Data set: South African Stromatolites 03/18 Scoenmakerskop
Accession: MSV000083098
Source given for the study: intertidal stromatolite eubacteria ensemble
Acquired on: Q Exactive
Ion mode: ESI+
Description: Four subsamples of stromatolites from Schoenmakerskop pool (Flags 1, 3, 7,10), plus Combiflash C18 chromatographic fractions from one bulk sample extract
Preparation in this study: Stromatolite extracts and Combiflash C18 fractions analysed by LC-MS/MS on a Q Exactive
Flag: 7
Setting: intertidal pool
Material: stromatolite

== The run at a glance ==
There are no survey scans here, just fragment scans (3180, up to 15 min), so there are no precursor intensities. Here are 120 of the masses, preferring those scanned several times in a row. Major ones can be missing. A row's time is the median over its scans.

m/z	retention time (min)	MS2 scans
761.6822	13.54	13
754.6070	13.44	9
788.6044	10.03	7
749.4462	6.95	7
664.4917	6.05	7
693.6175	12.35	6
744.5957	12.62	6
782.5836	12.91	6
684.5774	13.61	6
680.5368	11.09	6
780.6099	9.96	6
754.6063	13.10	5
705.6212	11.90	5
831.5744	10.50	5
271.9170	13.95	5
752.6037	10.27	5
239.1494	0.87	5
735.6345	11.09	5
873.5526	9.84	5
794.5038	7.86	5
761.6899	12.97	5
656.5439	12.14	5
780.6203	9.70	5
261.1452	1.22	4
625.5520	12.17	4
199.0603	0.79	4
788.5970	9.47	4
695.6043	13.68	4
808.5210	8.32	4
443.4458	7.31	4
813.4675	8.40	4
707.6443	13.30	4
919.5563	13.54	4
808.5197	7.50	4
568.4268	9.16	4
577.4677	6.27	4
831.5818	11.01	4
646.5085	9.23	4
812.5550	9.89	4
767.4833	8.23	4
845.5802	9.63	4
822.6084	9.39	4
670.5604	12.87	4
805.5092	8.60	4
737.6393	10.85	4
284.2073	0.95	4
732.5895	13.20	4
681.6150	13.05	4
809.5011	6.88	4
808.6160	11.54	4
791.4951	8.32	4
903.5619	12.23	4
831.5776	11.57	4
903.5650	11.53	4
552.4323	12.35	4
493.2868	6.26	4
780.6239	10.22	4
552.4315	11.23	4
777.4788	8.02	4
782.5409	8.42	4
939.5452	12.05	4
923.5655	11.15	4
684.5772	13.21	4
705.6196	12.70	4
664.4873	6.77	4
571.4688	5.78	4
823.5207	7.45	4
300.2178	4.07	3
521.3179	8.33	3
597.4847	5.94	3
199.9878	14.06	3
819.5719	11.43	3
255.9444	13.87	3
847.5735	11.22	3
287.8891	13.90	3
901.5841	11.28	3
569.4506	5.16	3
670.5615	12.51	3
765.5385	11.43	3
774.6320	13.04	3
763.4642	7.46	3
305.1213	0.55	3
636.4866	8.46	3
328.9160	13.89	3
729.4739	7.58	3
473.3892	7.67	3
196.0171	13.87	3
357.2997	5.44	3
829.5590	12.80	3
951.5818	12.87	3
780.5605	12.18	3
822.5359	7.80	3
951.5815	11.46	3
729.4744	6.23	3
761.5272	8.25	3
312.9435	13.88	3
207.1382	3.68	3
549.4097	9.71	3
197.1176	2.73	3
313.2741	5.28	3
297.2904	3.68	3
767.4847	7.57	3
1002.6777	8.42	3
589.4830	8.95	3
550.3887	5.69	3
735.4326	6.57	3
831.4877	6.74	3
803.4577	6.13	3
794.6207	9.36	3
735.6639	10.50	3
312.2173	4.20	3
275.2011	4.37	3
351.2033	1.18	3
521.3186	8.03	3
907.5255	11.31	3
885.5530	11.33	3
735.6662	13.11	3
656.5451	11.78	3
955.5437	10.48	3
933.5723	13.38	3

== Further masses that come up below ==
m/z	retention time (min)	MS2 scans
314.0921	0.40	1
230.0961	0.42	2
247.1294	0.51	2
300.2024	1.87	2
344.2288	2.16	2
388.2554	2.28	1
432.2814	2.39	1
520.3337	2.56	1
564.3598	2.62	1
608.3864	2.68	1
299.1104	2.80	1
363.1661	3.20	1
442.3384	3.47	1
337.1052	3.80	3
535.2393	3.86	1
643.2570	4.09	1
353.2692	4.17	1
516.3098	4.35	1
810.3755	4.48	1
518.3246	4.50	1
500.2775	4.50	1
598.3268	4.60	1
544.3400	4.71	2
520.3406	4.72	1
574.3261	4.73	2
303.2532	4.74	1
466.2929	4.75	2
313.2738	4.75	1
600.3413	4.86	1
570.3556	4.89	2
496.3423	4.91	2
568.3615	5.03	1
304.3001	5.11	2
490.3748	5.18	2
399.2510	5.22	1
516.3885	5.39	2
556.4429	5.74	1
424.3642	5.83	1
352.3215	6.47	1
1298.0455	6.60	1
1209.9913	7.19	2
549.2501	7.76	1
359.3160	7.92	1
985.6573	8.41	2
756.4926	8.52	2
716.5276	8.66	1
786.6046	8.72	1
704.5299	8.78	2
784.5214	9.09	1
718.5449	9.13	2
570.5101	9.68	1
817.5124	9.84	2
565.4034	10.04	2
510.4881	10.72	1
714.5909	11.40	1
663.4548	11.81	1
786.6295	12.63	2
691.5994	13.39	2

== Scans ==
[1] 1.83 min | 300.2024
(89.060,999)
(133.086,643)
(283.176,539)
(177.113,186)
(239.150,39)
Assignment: Tentatively Hexaethylene glycol, OCCOCCOCCOCCOCCOCCO (C12H26O7, [M+NH4]+). (p = 0.67). Class: Organooxygen compounds.
Possible structures for C12H26O7 [M+NH4]+ (probability): Hexaethylene glycol, OCCOCCOCCOCCOCCOCCO: 0.67; none of these: 0.33
Peak assignments: 283.176 C12H27O7+; 133.086 C6H13O3+; 89.060 C4H9O2+

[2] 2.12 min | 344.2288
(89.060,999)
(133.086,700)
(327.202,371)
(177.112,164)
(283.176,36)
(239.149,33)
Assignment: [M+NH4]+ of C14H30O8, probably heptaethylene glycol, OCCOCCOCCOCCOCCOCCOCCO. (p = 0.79). Class: Organooxygen compounds.
Possible structures for C14H30O8 [M+NH4]+ (probability): heptaethylene glycol, OCCOCCOCCOCCOCCOCCOCCO: 0.79; none of these: 0.21
Peak assignments: 327.202 C14H31O8+; 177.112 C8H17O4+ (*CCOCCOCCOCCO); 133.086 C6H13O3+ (*CCOCCOCCO); 89.060 C4H9O2+ (*CCOCCO)

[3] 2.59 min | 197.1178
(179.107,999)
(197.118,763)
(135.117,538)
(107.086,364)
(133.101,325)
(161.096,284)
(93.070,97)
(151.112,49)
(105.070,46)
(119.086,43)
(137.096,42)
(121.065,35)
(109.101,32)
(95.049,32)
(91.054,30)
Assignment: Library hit: Loliolide; C11H16O3; [M+H]+; CC1(C)CC(O)CC2(C)OC(=O)C=C12.
Peak assignments: 197.118 C11H17O3+ precursor; 179.107 C11H15O2+; 161.096 C11H13O+; 151.112 C10H15O+; 137.096 C9H13O+; 135.117 C10H15+; 133.101 C10H13+; 121.065 C8H9O+; 119.086 C9H11+; 109.101 C8H13+; 107.086 C8H11+; 105.070 C8H9+; 95.049 C6H7O+; 93.070 C7H9+; 91.054 C7H7+

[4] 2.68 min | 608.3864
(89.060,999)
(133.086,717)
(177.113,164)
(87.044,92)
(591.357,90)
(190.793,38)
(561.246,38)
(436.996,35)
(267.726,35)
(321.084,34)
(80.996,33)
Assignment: Level 3: C26H54O14 | [M+NH4]+ | HO-PEG13-OH or isomer | OCCOCCOCCOCCOCCOCCOCCOCCOCCOCCOCCOCCOCCO.
Peak assignments: 177.113 C8H17O4+; 133.086 C6H13O3+; 89.060 C4H9O2+; 87.044 C4H7O2+

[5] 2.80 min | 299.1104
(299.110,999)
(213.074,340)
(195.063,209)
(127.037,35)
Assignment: Tentatively 3R-[3R-(3R-Hydroxybutyryloxy)-butyryloxy)buteric acid, CC(O)CC(=O)OC(C)CC(=O)OC(C)CC(=O)O or a related isomer (C12H20O7, [M+Na]+). (p = 0.52).
Possible structures for C12H20O7 [M+Na]+ (probability): 3R-[3R-(3R-Hydroxybutyryloxy)-butyryloxy)buteric acid, CC(O)CC(=O)OC(C)CC(=O)OC(C)CC(=O)O: 0.41; none of these: 0.59
Peak assignments: 299.110 C12H20NaO7+ precursor; 213.074 C8H14NaO5+; 195.063 C8H12NaO4+; 127.037 C4H8NaO3+

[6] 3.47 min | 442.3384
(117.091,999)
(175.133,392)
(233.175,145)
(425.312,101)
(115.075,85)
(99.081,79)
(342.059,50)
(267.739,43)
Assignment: [M+NH4]+ of C21H44O8, probably PPG (7), CC(O)COC(C)COC(C)COC(C)COC(C)COC(C)COC(C)CO. (p = 0.76).
Possible structures for C21H44O8 [M+NH4]+ (probability): PPG (7), CC(O)COC(C)COC(C)COC(C)COC(C)COC(C)COC(C)CO: 0.76; CC(O)COCC(C)OCC(C)OCC(C)OCC(C)OCC(C)OCC(C)O: 0.04; none of these: 0.20
Peak assignments: 425.312 C21H45O8+; 233.175 C12H25O4+; 175.133 C9H19O3+; 117.091 C6H13O2+; 115.075 C6H11O2+; 99.081 C6H11O+

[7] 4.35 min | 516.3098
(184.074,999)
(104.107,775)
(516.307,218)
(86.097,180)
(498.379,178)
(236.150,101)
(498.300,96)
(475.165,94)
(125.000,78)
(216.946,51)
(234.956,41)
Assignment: Fragments are those of a lysophosphatidylcholine. Mass fits LPC 18:4, C26H46NO7P, as [M+H]+.
Peak assignments: 516.307 C26H47NO7P+ precursor; 498.300 C26H45NO6P+; 184.074 C5H15NO4P+; 125.000 C2H6O4P+; 104.107 C5H14NO+; 86.097 C5H12N+

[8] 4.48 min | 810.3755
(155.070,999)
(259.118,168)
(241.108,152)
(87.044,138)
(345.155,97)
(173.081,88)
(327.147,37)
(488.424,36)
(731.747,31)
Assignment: Tentatively CC(O)CC(=O)OC(C)CC(=O)OC(C)CC(=O)OC(C)CC(=O)OC(C)CC(=O)OC(C)CC(=O)OC(C)CC(=O)OC(C)CC(=O)OC(C)CC(=O)O (C36H56O19, [M+NH4]+). (p = 0.61).
Possible structures for C36H56O19 [M+NH4]+ (probability): CC(O)CC(=O)OC(C)CC(=O)OC(C)CC(=O)OC(C)CC(=O)OC(C)CC(=O)OC(C)CC(=O)OC(C)CC(=O)OC(C)CC(=O)OC(C)CC(=O)O: 0.61; none of these: 0.39
Peak assignments: 345.155 C16H25O8+; 259.118 C12H19O6+; 241.108 C12H17O5+; 173.081 C8H13O4+; 155.070 C8H11O3+; 87.044 C4H7O2+

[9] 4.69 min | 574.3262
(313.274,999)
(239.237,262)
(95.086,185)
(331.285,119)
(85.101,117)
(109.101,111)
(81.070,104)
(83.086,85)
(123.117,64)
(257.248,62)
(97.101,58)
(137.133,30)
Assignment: Tentatively the lipid SQMG 16:0 (C25H48O11S, [M+NH4]+). (p = 0.59).
Peak assignments: 331.285 C19H39O4+; 313.274 C19H37O3+; 257.248 C16H33O2+; 239.237 C16H31O+; 123.117 C9H15+; 109.101 C8H13+; 97.101 C7H13+; 95.086 C7H11+; 85.101 C6H13+; 83.086 C6H11+; 81.070 C6H9+

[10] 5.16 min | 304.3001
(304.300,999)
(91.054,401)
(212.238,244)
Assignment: [M]+ of C21H38N; probably Benzododecinium, CCCCCCCCCCCC[N+](C)(C)Cc1ccccc1 or a near isomer. (p = 0.82).
Peak assignments: 304.300 C21H38N+ precursor; 212.238 C14H30N+; 91.054 C7H7+

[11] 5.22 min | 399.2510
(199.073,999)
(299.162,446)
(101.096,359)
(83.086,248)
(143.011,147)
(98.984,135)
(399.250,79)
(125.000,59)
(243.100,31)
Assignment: Tri(butoxyethyl)phosphate, C18H39O7P, [M+H]+, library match (level 2). SMILES CCCCOCCOP(=O)(OCCOCCCC)OCCOCCCC.
Peak assignments: 399.250 C18H40O7P+ precursor; 299.162 C12H28O6P+ (*OP(=O)(OCCOCCCC)OCCOCCCC); 243.100 C8H20O6P+; 199.073 C6H16O5P+; 143.011 C2H8O5P+; 125.000 C2H6O4P+; 101.096 C6H13O+ (*CCOCCCC); 98.984 H4O4P+; 83.086 C6H11+

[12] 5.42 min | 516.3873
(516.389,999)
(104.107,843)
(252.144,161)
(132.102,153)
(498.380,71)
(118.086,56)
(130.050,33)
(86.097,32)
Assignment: [M+H]+ of C28H53NO7; probably LDGCC 18:1, CCCCCCCCC=CCCCCCCCC(=O)OCC(O)COC(OCC[N+](C)(C)C)C(=O)[O-] or a near isomer. (p = 0.78).
Possible structures for C28H53NO7 [M+H]+ (probability): LDGCC 18:1, CCCCCCCCC=CCCCCCCCC(=O)OCC(O)COC(OCC[N+](C)(C)C)C(=O)[O-]: 0.20; none of these: 0.80
Peak assignments: 516.389 C28H54NO7+ precursor; 498.380 C28H52NO6+; 252.144 C10H22NO6+; 132.102 C6H14NO2+; 118.086 C5H12NO2+; 104.107 C5H14NO+

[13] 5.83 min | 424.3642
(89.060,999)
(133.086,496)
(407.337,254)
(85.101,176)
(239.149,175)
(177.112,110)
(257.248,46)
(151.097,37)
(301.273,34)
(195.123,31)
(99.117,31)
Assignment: [M+NH4]+ of C22H46O6; probably Laureth-5, CCCCCCCCCCCCOCCOCCOCCOCCOCCO or a near isomer. (p = 0.73).
Peak assignments: 407.337 C22H47O6+; 239.149 C10H23O6+; 85.101 C6H13+

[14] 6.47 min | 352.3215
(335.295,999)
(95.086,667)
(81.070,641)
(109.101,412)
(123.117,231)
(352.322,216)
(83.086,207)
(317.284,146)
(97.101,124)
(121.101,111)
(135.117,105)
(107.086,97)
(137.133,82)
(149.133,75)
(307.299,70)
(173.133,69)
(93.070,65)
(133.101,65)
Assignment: Tentatively the lipid FA 22:3 (C22H38O2, [M+NH4]+). (p = 0.55).
Peak assignments: 352.322 C22H42NO2+ precursor; 335.295 C22H39O2+; 317.284 C22H37O+; 307.299 C21H39O+; 173.133 C13H17+; 149.133 C11H17+; 137.133 C10H17+; 135.117 C10H15+; 133.101 C10H13+; 123.117 C9H15+; 121.101 C9H13+; 109.101 C8H13+; 107.086 C8H11+; 97.101 C7H13+; 95.086 C7H11+; 93.070 C7H9+; 83.086 C6H11+; 81.070 C6H9+

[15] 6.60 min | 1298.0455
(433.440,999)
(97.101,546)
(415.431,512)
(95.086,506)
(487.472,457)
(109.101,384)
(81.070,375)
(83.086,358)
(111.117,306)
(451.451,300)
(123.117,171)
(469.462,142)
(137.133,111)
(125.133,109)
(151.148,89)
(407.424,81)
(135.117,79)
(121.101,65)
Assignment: Tentatively 1-(O-glucopyranosyl)-(1,3R,27S,29R)-triacontanetetrol, CC(O)CC(O)CCCCCCCCCCCCCCCCCCCCCCCC(O)CCOC1OC(CO)C(O)C(O)C1O or a related isomer (C36H72O9, [2M+H]+). (p = 0.50). Class: Fatty Acyls. Another ion of the same compound would help confirm this.
Peak assignments: 487.472 C30H63O4+; 469.462 C30H61O3+; 451.451 C30H59O2+; 433.440 C30H57O+; 415.431 C30H55+; 407.424 C28H55O+; 151.148 C11H19+; 137.133 C10H17+; 135.117 C10H15+; 125.133 C9H17+; 123.117 C9H15+; 121.101 C9H13+; 111.117 C8H15+; 109.101 C8H13+; 97.101 C7H13+; 95.086 C7H11+; 83.086 C6H11+; 81.070 C6H9+

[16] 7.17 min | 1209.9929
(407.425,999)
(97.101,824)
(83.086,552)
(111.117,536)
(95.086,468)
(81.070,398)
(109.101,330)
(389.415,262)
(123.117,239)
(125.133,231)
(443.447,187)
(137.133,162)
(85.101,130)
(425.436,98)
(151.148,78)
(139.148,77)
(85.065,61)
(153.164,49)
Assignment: Tentatively CC(O)CCCCCCCCCCCCCCCCCCCCCCCC(O)CCOC1OC(CO)C(O)C(O)C1O or a related isomer (C34H68O8, [2M+H]+). Another ion of the same compound would help confirm this. (p = 0.55).
Peak assignments: 443.447 C28H59O3+; 425.436 C28H57O2+; 407.425 C28H55O+; 389.415 C28H53+; 153.164 C11H21+; 151.148 C11H19+; 139.148 C10H19+; 137.133 C10H17+; 125.133 C9H17+; 123.117 C9H15+; 111.117 C8H15+; 109.101 C8H13+; 97.101 C7H13+; 95.086 C7H11+; 85.101 C6H13+; 85.065 C5H9O+; 83.086 C6H11+; 81.070 C6H9+

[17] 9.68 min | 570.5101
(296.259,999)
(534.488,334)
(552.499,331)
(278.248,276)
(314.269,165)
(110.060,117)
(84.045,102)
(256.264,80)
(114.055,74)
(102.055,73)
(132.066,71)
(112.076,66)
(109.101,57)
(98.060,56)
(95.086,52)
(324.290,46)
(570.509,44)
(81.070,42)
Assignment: Tentatively the lipid Cer 34:1;O4 (C34H67NO5, [M+H]+). (p = 0.82).
Peak assignments: 570.509 C34H68NO5+ precursor; 552.499 C34H66NO4+; 534.488 C34H64NO3+; 324.290 C20H38NO2+; 314.269 C18H36NO3+; 296.259 C18H34NO2+; 278.248 C18H32NO+; 256.264 C16H34NO+; 132.066 C5H10NO3+; 114.055 C5H8NO2+; 112.076 C6H10NO+; 110.060 C6H8NO+; 109.101 C8H13+; 102.055 C4H8NO2+; 98.060 C5H8NO+; 95.086 C7H11+; 84.045 C4H6NO+; 81.070 C6H9+

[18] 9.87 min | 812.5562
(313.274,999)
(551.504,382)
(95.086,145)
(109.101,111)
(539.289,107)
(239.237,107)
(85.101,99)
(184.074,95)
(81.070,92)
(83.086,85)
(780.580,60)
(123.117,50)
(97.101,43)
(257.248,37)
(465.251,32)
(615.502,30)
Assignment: [M+NH4]+ of SQDG 16:0_16:0, C41H78O12S (rule-based lipid annotation). Branching and the place of the chain on the backbone are not determined.
Peak assignments: 780.580 C41H82NO12+; 551.504 C35H67O4+; 539.289 C25H47O10S+; 313.274 C19H37O3+; 239.237 C16H31O+; 123.117 C9H15+; 109.101 C8H13+; 97.101 C7H13+; 95.086 C7H11+; 85.101 C6H13+; 83.086 C6H11+; 81.070 C6H9+

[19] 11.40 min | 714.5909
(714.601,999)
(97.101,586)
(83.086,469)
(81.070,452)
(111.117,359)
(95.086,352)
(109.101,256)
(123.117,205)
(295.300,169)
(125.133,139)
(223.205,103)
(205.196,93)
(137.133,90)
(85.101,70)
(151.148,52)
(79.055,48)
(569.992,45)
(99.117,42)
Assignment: Tentatively 2,3-diacetyloxypropyl 12-hexadecanoyloxyoctadecanoate, CCCCCCCCCCCCCCCC(=O)OC(CCCCCC)CCCCCCCCCCC(=O)OCC(COC(C)=O)OC(C)=O or a related isomer (C41H76O8, [M+NH4]+). (p = 0.51).
Peak assignments: 295.300 C20H39O+; 223.205 C15H27O+; 205.196 C15H25+; 151.148 C11H19+; 137.133 C10H17+; 125.133 C9H17+; 123.117 C9H15+; 111.117 C8H15+; 109.101 C8H13+; 99.117 C7H15+; 97.101 C7H13+; 95.086 C7H11+; 85.101 C6H13+; 83.086 C6H11+; 81.070 C6H9+; 79.055 C6H7+

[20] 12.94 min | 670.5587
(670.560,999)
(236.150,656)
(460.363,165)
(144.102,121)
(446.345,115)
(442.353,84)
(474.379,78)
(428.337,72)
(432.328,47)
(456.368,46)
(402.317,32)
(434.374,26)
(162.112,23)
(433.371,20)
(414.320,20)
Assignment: [M+H]+ of DGTS 29:0, C39H75NO7 (rule-based lipid annotation).
Peak assignments: 670.560 C39H76NO7+ precursor; 474.379 C26H52NO6+; 460.363 C25H50NO6+; 456.368 C26H50NO5+; 442.353 C25H48NO5+; 428.337 C24H46NO5+; 236.150 C10H22NO5+; 144.102 C7H14NO2+

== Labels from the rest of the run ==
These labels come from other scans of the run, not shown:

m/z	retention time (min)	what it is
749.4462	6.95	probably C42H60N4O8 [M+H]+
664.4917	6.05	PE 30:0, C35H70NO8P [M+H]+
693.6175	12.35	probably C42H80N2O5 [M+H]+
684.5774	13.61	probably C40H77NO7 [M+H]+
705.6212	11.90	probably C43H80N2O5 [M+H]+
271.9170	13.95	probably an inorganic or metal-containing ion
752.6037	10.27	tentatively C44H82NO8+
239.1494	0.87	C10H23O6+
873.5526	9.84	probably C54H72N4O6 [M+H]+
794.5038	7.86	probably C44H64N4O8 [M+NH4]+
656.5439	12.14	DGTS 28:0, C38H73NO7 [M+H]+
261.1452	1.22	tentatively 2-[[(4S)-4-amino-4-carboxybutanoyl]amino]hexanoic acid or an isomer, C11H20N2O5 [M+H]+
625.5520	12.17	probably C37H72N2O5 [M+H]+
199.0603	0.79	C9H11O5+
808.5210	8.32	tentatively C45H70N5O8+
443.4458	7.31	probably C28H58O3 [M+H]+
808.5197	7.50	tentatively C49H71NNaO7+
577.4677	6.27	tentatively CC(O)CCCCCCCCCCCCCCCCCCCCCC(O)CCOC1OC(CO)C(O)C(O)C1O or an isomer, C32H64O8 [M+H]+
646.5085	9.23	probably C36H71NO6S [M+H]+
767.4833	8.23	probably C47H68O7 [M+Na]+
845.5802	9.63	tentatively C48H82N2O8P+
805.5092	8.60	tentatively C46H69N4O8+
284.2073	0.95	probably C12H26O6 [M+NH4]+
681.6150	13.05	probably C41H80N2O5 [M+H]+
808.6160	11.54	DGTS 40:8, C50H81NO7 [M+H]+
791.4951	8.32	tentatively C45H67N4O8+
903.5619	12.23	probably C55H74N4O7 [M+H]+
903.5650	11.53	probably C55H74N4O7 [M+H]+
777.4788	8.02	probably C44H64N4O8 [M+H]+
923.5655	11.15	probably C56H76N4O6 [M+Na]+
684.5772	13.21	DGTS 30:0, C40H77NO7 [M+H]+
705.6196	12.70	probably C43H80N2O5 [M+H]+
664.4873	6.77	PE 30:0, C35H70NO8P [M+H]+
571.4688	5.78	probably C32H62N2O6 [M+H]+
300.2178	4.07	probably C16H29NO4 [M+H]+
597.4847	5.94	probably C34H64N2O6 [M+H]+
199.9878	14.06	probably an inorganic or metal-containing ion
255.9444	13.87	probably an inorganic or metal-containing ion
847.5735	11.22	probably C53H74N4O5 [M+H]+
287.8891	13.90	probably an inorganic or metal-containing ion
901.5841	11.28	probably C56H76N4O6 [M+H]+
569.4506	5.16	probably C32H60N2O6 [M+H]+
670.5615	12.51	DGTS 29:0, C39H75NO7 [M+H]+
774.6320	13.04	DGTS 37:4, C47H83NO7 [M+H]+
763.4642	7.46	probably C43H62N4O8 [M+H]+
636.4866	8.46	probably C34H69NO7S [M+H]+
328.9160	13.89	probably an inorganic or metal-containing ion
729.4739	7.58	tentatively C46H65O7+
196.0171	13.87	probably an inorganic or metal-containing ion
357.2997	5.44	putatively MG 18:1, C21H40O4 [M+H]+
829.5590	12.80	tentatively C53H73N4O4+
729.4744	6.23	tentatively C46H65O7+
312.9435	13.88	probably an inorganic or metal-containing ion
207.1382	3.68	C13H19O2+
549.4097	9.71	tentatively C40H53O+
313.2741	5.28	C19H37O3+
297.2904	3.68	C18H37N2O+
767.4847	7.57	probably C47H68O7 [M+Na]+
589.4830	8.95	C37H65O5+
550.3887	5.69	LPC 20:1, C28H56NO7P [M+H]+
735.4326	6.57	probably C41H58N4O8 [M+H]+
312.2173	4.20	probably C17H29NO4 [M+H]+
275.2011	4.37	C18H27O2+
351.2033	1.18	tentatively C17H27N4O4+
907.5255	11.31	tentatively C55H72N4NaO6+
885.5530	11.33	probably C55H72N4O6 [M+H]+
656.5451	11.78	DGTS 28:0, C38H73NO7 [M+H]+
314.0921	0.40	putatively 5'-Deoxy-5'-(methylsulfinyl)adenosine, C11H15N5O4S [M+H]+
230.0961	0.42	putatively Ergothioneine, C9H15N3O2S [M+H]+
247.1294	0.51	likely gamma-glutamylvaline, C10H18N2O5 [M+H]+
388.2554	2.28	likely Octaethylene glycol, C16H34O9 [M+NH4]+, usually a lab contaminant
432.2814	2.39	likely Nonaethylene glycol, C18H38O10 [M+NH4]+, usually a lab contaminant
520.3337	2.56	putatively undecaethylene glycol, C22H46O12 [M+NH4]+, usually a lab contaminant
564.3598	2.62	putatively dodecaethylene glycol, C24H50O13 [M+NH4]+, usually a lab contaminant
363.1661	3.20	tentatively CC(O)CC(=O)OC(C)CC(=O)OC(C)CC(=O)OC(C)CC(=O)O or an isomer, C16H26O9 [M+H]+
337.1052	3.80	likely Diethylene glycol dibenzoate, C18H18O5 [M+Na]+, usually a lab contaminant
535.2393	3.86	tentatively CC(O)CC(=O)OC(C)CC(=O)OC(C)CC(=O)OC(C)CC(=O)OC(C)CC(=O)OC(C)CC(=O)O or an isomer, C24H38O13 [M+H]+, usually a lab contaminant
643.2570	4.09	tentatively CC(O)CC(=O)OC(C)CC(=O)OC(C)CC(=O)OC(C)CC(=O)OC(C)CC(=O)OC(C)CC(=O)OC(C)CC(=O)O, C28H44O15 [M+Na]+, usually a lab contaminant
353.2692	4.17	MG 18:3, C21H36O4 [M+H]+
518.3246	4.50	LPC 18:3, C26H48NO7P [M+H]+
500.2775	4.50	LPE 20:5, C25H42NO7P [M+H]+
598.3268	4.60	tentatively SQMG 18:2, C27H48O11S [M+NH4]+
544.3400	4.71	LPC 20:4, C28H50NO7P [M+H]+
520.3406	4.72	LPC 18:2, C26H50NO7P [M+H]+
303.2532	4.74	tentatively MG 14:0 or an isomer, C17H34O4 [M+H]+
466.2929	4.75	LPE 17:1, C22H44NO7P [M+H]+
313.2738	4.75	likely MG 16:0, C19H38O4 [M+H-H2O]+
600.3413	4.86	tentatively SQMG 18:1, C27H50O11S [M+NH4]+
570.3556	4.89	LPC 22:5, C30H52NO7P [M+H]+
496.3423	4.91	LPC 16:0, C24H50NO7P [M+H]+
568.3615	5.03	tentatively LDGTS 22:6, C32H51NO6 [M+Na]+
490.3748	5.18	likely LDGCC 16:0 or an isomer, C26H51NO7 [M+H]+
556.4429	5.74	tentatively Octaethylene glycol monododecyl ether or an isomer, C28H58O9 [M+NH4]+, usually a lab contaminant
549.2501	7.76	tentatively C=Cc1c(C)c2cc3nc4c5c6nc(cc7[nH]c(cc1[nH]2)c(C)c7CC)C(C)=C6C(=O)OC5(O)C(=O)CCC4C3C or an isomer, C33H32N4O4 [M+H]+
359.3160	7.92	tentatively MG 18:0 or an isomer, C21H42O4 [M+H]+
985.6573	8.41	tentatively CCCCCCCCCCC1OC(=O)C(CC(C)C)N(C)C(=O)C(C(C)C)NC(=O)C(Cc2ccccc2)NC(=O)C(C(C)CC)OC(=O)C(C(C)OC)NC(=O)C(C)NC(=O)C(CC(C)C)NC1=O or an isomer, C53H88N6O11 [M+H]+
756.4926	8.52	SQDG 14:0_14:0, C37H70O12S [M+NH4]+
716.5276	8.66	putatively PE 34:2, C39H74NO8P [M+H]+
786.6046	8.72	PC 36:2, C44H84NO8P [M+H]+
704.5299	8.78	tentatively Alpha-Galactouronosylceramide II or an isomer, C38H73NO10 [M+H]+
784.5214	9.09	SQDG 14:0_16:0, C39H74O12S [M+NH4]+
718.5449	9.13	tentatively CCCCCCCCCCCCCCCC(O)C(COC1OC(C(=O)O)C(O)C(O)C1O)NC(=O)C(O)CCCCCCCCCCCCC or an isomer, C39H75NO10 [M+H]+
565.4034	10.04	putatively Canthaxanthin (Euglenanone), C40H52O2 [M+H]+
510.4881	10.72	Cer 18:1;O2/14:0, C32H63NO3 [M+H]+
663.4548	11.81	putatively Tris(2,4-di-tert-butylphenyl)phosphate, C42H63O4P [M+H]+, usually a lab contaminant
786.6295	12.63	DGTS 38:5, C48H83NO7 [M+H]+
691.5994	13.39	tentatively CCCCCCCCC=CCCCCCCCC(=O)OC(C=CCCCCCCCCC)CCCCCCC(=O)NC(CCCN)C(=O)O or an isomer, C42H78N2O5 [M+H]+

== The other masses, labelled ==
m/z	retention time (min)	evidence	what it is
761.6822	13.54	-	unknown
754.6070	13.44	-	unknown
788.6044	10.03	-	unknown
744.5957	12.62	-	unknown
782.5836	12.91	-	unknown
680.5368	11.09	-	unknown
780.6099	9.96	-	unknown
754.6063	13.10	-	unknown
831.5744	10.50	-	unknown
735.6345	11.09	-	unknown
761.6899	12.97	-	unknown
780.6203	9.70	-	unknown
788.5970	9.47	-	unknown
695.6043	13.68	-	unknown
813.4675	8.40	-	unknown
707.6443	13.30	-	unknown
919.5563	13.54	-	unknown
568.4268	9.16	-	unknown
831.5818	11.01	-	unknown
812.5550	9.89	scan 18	SQDG 16:0_16:0, C41H78O12S [M+NH4]+
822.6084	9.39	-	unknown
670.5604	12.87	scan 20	DGTS 29:0, C39H75NO7 [M+H]+
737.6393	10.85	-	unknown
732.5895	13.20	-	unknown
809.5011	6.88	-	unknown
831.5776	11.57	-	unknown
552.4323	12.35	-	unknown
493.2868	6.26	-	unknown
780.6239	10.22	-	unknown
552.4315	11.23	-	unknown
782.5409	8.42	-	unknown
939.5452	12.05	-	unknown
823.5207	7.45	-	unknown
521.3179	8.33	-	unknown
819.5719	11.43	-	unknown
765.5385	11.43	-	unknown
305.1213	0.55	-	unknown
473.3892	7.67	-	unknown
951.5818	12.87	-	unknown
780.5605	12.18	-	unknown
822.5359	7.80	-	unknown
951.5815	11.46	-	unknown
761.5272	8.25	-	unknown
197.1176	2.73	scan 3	putatively Loliolide, C11H16O3 [M+H]+
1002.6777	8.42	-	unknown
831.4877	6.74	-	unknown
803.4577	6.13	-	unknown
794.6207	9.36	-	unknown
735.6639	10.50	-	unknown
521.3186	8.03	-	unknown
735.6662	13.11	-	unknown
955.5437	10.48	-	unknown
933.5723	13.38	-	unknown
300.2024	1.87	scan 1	tentatively Hexaethylene glycol, C12H26O7 [M+NH4]+, usually a lab contaminant
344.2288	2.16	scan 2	likely heptaethylene glycol, C14H30O8 [M+NH4]+, usually a lab contaminant
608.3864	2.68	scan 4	tentatively HO-PEG13-OH or an isomer, C26H54O14 [M+NH4]+, usually a lab contaminant
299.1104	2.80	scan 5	tentatively 3R-[3R-(3R-Hydroxybutyryloxy)-butyryloxy)buteric acid or an isomer, C12H20O7 [M+Na]+
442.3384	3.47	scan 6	likely PPG (7), C21H44O8 [M+NH4]+, usually a lab contaminant
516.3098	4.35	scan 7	LPC 18:4, C26H46NO7P [M+H]+
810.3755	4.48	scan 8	tentatively CC(O)CC(=O)OC(C)CC(=O)OC(C)CC(=O)OC(C)CC(=O)OC(C)CC(=O)OC(C)CC(=O)OC(C)CC(=O)OC(C)CC(=O)OC(C)CC(=O)O, C36H56O19 [M+NH4]+, usually a lab contaminant
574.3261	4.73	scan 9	tentatively SQMG 16:0, C25H48O11S [M+NH4]+
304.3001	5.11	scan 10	likely Benzododecinium or an isomer, C21H38N [M]+, usually a lab contaminant
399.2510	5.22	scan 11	putatively Tri(butoxyethyl)phosphate, C18H39O7P [M+H]+, usually a lab contaminant
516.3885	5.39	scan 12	likely LDGCC 18:1 or an isomer, C28H53NO7 [M+H]+
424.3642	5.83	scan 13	likely Laureth-5 or an isomer, C22H46O6 [M+NH4]+, usually a lab contaminant
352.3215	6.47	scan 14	tentatively FA 22:3, C22H38O2 [M+NH4]+
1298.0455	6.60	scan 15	tentatively 1-(O-glucopyranosyl)-(1,3R,27S,29R)-triacontanetetrol or an isomer, C36H72O9 [2M+H]+
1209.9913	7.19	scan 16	tentatively CC(O)CCCCCCCCCCCCCCCCCCCCCCCC(O)CCOC1OC(CO)C(O)C(O)C1O or an isomer, C34H68O8 [2M+H]+
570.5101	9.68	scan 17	tentatively Cer 34:1;O4, C34H67NO5 [M+H]+
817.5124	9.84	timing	probably [M+Na]+ of the molecule that gives 812.5550 (SQDG 16:0_16:0)
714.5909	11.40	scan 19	tentatively 2,3-diacetyloxypropyl 12-hexadecanoyloxyoctadecanoate or an isomer, C41H76O8 [M+NH4]+

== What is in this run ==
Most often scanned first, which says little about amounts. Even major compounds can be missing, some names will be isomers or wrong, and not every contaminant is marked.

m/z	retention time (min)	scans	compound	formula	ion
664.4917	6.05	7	PE 30:0	C35H70NO8P	[M+H]+
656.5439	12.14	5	DGTS 28:0	C38H73NO7	[M+H]+
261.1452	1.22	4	tentatively 2-[[(4S)-4-amino-4-carboxybutanoyl]amino]hexanoic acid or an isomer	C11H20N2O5	[M+H]+
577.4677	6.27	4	tentatively CC(O)CCCCCCCCCCCCCCCCCCCCCC(O)CCOC1OC(CO)C(O)C(O)C1O or an isomer	C32H64O8	[M+H]+
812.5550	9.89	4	SQDG 16:0_16:0	C41H78O12S	[M+NH4]+
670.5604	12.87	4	DGTS 29:0	C39H75NO7	[M+H]+
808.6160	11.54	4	DGTS 40:8	C50H81NO7	[M+H]+
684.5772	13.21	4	DGTS 30:0	C40H77NO7	[M+H]+
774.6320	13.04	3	DGTS 37:4	C47H83NO7	[M+H]+
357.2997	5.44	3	putatively MG 18:1	C21H40O4	[M+H]+
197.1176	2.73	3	putatively Loliolide	C11H16O3	[M+H]+
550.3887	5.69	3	LPC 20:1	C28H56NO7P	[M+H]+
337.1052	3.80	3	likely Diethylene glycol dibenzoate, usually a lab contaminant	C18H18O5	[M+Na]+
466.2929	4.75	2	LPE 17:1	C22H44NO7P	[M+H]+
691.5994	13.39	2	tentatively CCCCCCCCC=CCCCCCCCC(=O)OC(C=CCCCCCCCCC)CCCCCCC(=O)NC(CCCN)C(=O)O or an isomer	C42H78N2O5	[M+H]+
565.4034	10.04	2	putatively Canthaxanthin (Euglenanone)	C40H52O2	[M+H]+
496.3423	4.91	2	LPC 16:0	C24H50NO7P	[M+H]+
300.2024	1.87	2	tentatively Hexaethylene glycol, usually a lab contaminant	C12H26O7	[M+NH4]+
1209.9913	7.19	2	tentatively CC(O)CCCCCCCCCCCCCCCCCCCCCCCC(O)CCOC1OC(CO)C(O)C(O)C1O or an isomer	C34H68O8	[2M+H]+
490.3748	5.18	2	likely LDGCC 16:0 or an isomer	C26H51NO7	[M+H]+
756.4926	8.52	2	SQDG 14:0_14:0	C37H70O12S	[M+NH4]+
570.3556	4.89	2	LPC 22:5	C30H52NO7P	[M+H]+
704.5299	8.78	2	tentatively Alpha-Galactouronosylceramide II or an isomer	C38H73NO10	[M+H]+
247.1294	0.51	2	likely gamma-glutamylvaline	C10H18N2O5	[M+H]+
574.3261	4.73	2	tentatively SQMG 16:0	C25H48O11S	[M+NH4]+
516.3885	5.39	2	likely LDGCC 18:1 or an isomer	C28H53NO7	[M+H]+
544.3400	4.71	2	LPC 20:4	C28H50NO7P	[M+H]+
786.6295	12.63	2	DGTS 38:5	C48H83NO7	[M+H]+
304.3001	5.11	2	likely Benzododecinium or an isomer, usually a lab contaminant	C21H38N	[M]+
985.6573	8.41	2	tentatively CCCCCCCCCCC1OC(=O)C(CC(C)C)N(C)C(=O)C(C(C)C)NC(=O)C(Cc2ccccc2)NC(=O)C(C(C)CC)OC(=O)C(C(C)OC)NC(=O)C(C)NC(=O)C(CC(C)C)NC1=O or an isomer	C53H88N6O11	[M+H]+
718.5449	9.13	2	tentatively CCCCCCCCCCCCCCCC(O)C(COC1OC(C(=O)O)C(O)C(O)C1O)NC(=O)C(O)CCCCCCCCCCCCC or an isomer	C39H75NO10	[M+H]+
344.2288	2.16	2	likely heptaethylene glycol, usually a lab contaminant	C14H30O8	[M+NH4]+
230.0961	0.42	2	putatively Ergothioneine	C9H15N3O2S	[M+H]+
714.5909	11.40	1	tentatively 2,3-diacetyloxypropyl 12-hexadecanoyloxyoctadecanoate or an isomer	C41H76O8	[M+NH4]+
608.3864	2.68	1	tentatively HO-PEG13-OH or an isomer, usually a lab contaminant	C26H54O14	[M+NH4]+
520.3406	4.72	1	LPC 18:2	C26H50NO7P	[M+H]+
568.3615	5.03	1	tentatively LDGTS 22:6	C32H51NO6	[M+Na]+
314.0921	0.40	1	putatively 5'-Deoxy-5'-(methylsulfinyl)adenosine	C11H15N5O4S	[M+H]+
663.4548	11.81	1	putatively Tris(2,4-di-tert-butylphenyl)phosphate, usually a lab contaminant	C42H63O4P	[M+H]+
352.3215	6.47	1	tentatively FA 22:3	C22H38O2	[M+NH4]+
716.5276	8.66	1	putatively PE 34:2	C39H74NO8P	[M+H]+
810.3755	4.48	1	tentatively CC(O)CC(=O)OC(C)CC(=O)OC(C)CC(=O)OC(C)CC(=O)OC(C)CC(=O)OC(C)CC(=O)OC(C)CC(=O)OC(C)CC(=O)OC(C)CC(=O)O, usually a lab contaminant	C36H56O19	[M+NH4]+
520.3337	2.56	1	putatively undecaethylene glycol, usually a lab contaminant	C22H46O12	[M+NH4]+
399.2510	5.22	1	putatively Tri(butoxyethyl)phosphate, usually a lab contaminant	C18H39O7P	[M+H]+
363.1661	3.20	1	tentatively CC(O)CC(=O)OC(C)CC(=O)OC(C)CC(=O)OC(C)CC(=O)O or an isomer	C16H26O9	[M+H]+
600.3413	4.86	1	tentatively SQMG 18:1	C27H50O11S	[M+NH4]+
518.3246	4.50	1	LPC 18:3	C26H48NO7P	[M+H]+
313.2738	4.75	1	likely MG 16:0	C19H38O4	[M+H-H2O]+
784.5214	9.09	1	SQDG 14:0_16:0	C39H74O12S	[M+NH4]+
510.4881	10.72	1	Cer 18:1;O2/14:0	C32H63NO3	[M+H]+
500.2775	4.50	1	LPE 20:5	C25H42NO7P	[M+H]+
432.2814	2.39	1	likely Nonaethylene glycol, usually a lab contaminant	C18H38O10	[M+NH4]+
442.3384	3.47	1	likely PPG (7), usually a lab contaminant	C21H44O8	[M+NH4]+
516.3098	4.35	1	LPC 18:4	C26H46NO7P	[M+H]+
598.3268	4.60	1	tentatively SQMG 18:2	C27H48O11S	[M+NH4]+
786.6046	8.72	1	PC 36:2	C44H84NO8P	[M+H]+
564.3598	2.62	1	putatively dodecaethylene glycol, usually a lab contaminant	C24H50O13	[M+NH4]+
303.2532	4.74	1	tentatively MG 14:0 or an isomer	C17H34O4	[M+H]+
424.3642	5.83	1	likely Laureth-5 or an isomer, usually a lab contaminant	C22H46O6	[M+NH4]+
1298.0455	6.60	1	tentatively 1-(O-glucopyranosyl)-(1,3R,27S,29R)-triacontanetetrol or an isomer	C36H72O9	[2M+H]+
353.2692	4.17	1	MG 18:3	C21H36O4	[M+H]+
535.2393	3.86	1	tentatively CC(O)CC(=O)OC(C)CC(=O)OC(C)CC(=O)OC(C)CC(=O)OC(C)CC(=O)OC(C)CC(=O)O or an isomer, usually a lab contaminant	C24H38O13	[M+H]+
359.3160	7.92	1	tentatively MG 18:0 or an isomer	C21H42O4	[M+H]+
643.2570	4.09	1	tentatively CC(O)CC(=O)OC(C)CC(=O)OC(C)CC(=O)OC(C)CC(=O)OC(C)CC(=O)OC(C)CC(=O)OC(C)CC(=O)O, usually a lab contaminant	C28H44O15	[M+Na]+
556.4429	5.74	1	tentatively Octaethylene glycol monododecyl ether or an isomer, usually a lab contaminant	C28H58O9	[M+NH4]+
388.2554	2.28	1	likely Octaethylene glycol, usually a lab contaminant	C16H34O9	[M+NH4]+
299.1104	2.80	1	tentatively 3R-[3R-(3R-Hydroxybutyryloxy)-butyryloxy)buteric acid or an isomer	C12H20O7	[M+Na]+
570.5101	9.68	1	tentatively Cer 34:1;O4	C34H67NO5	[M+H]+
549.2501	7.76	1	tentatively C=Cc1c(C)c2cc3nc4c5c6nc(cc7[nH]c(cc1[nH]2)c(C)c7CC)C(C)=C6C(=O)OC5(O)C(=O)CCC4C3C or an isomer	C33H32N4O4	[M+H]+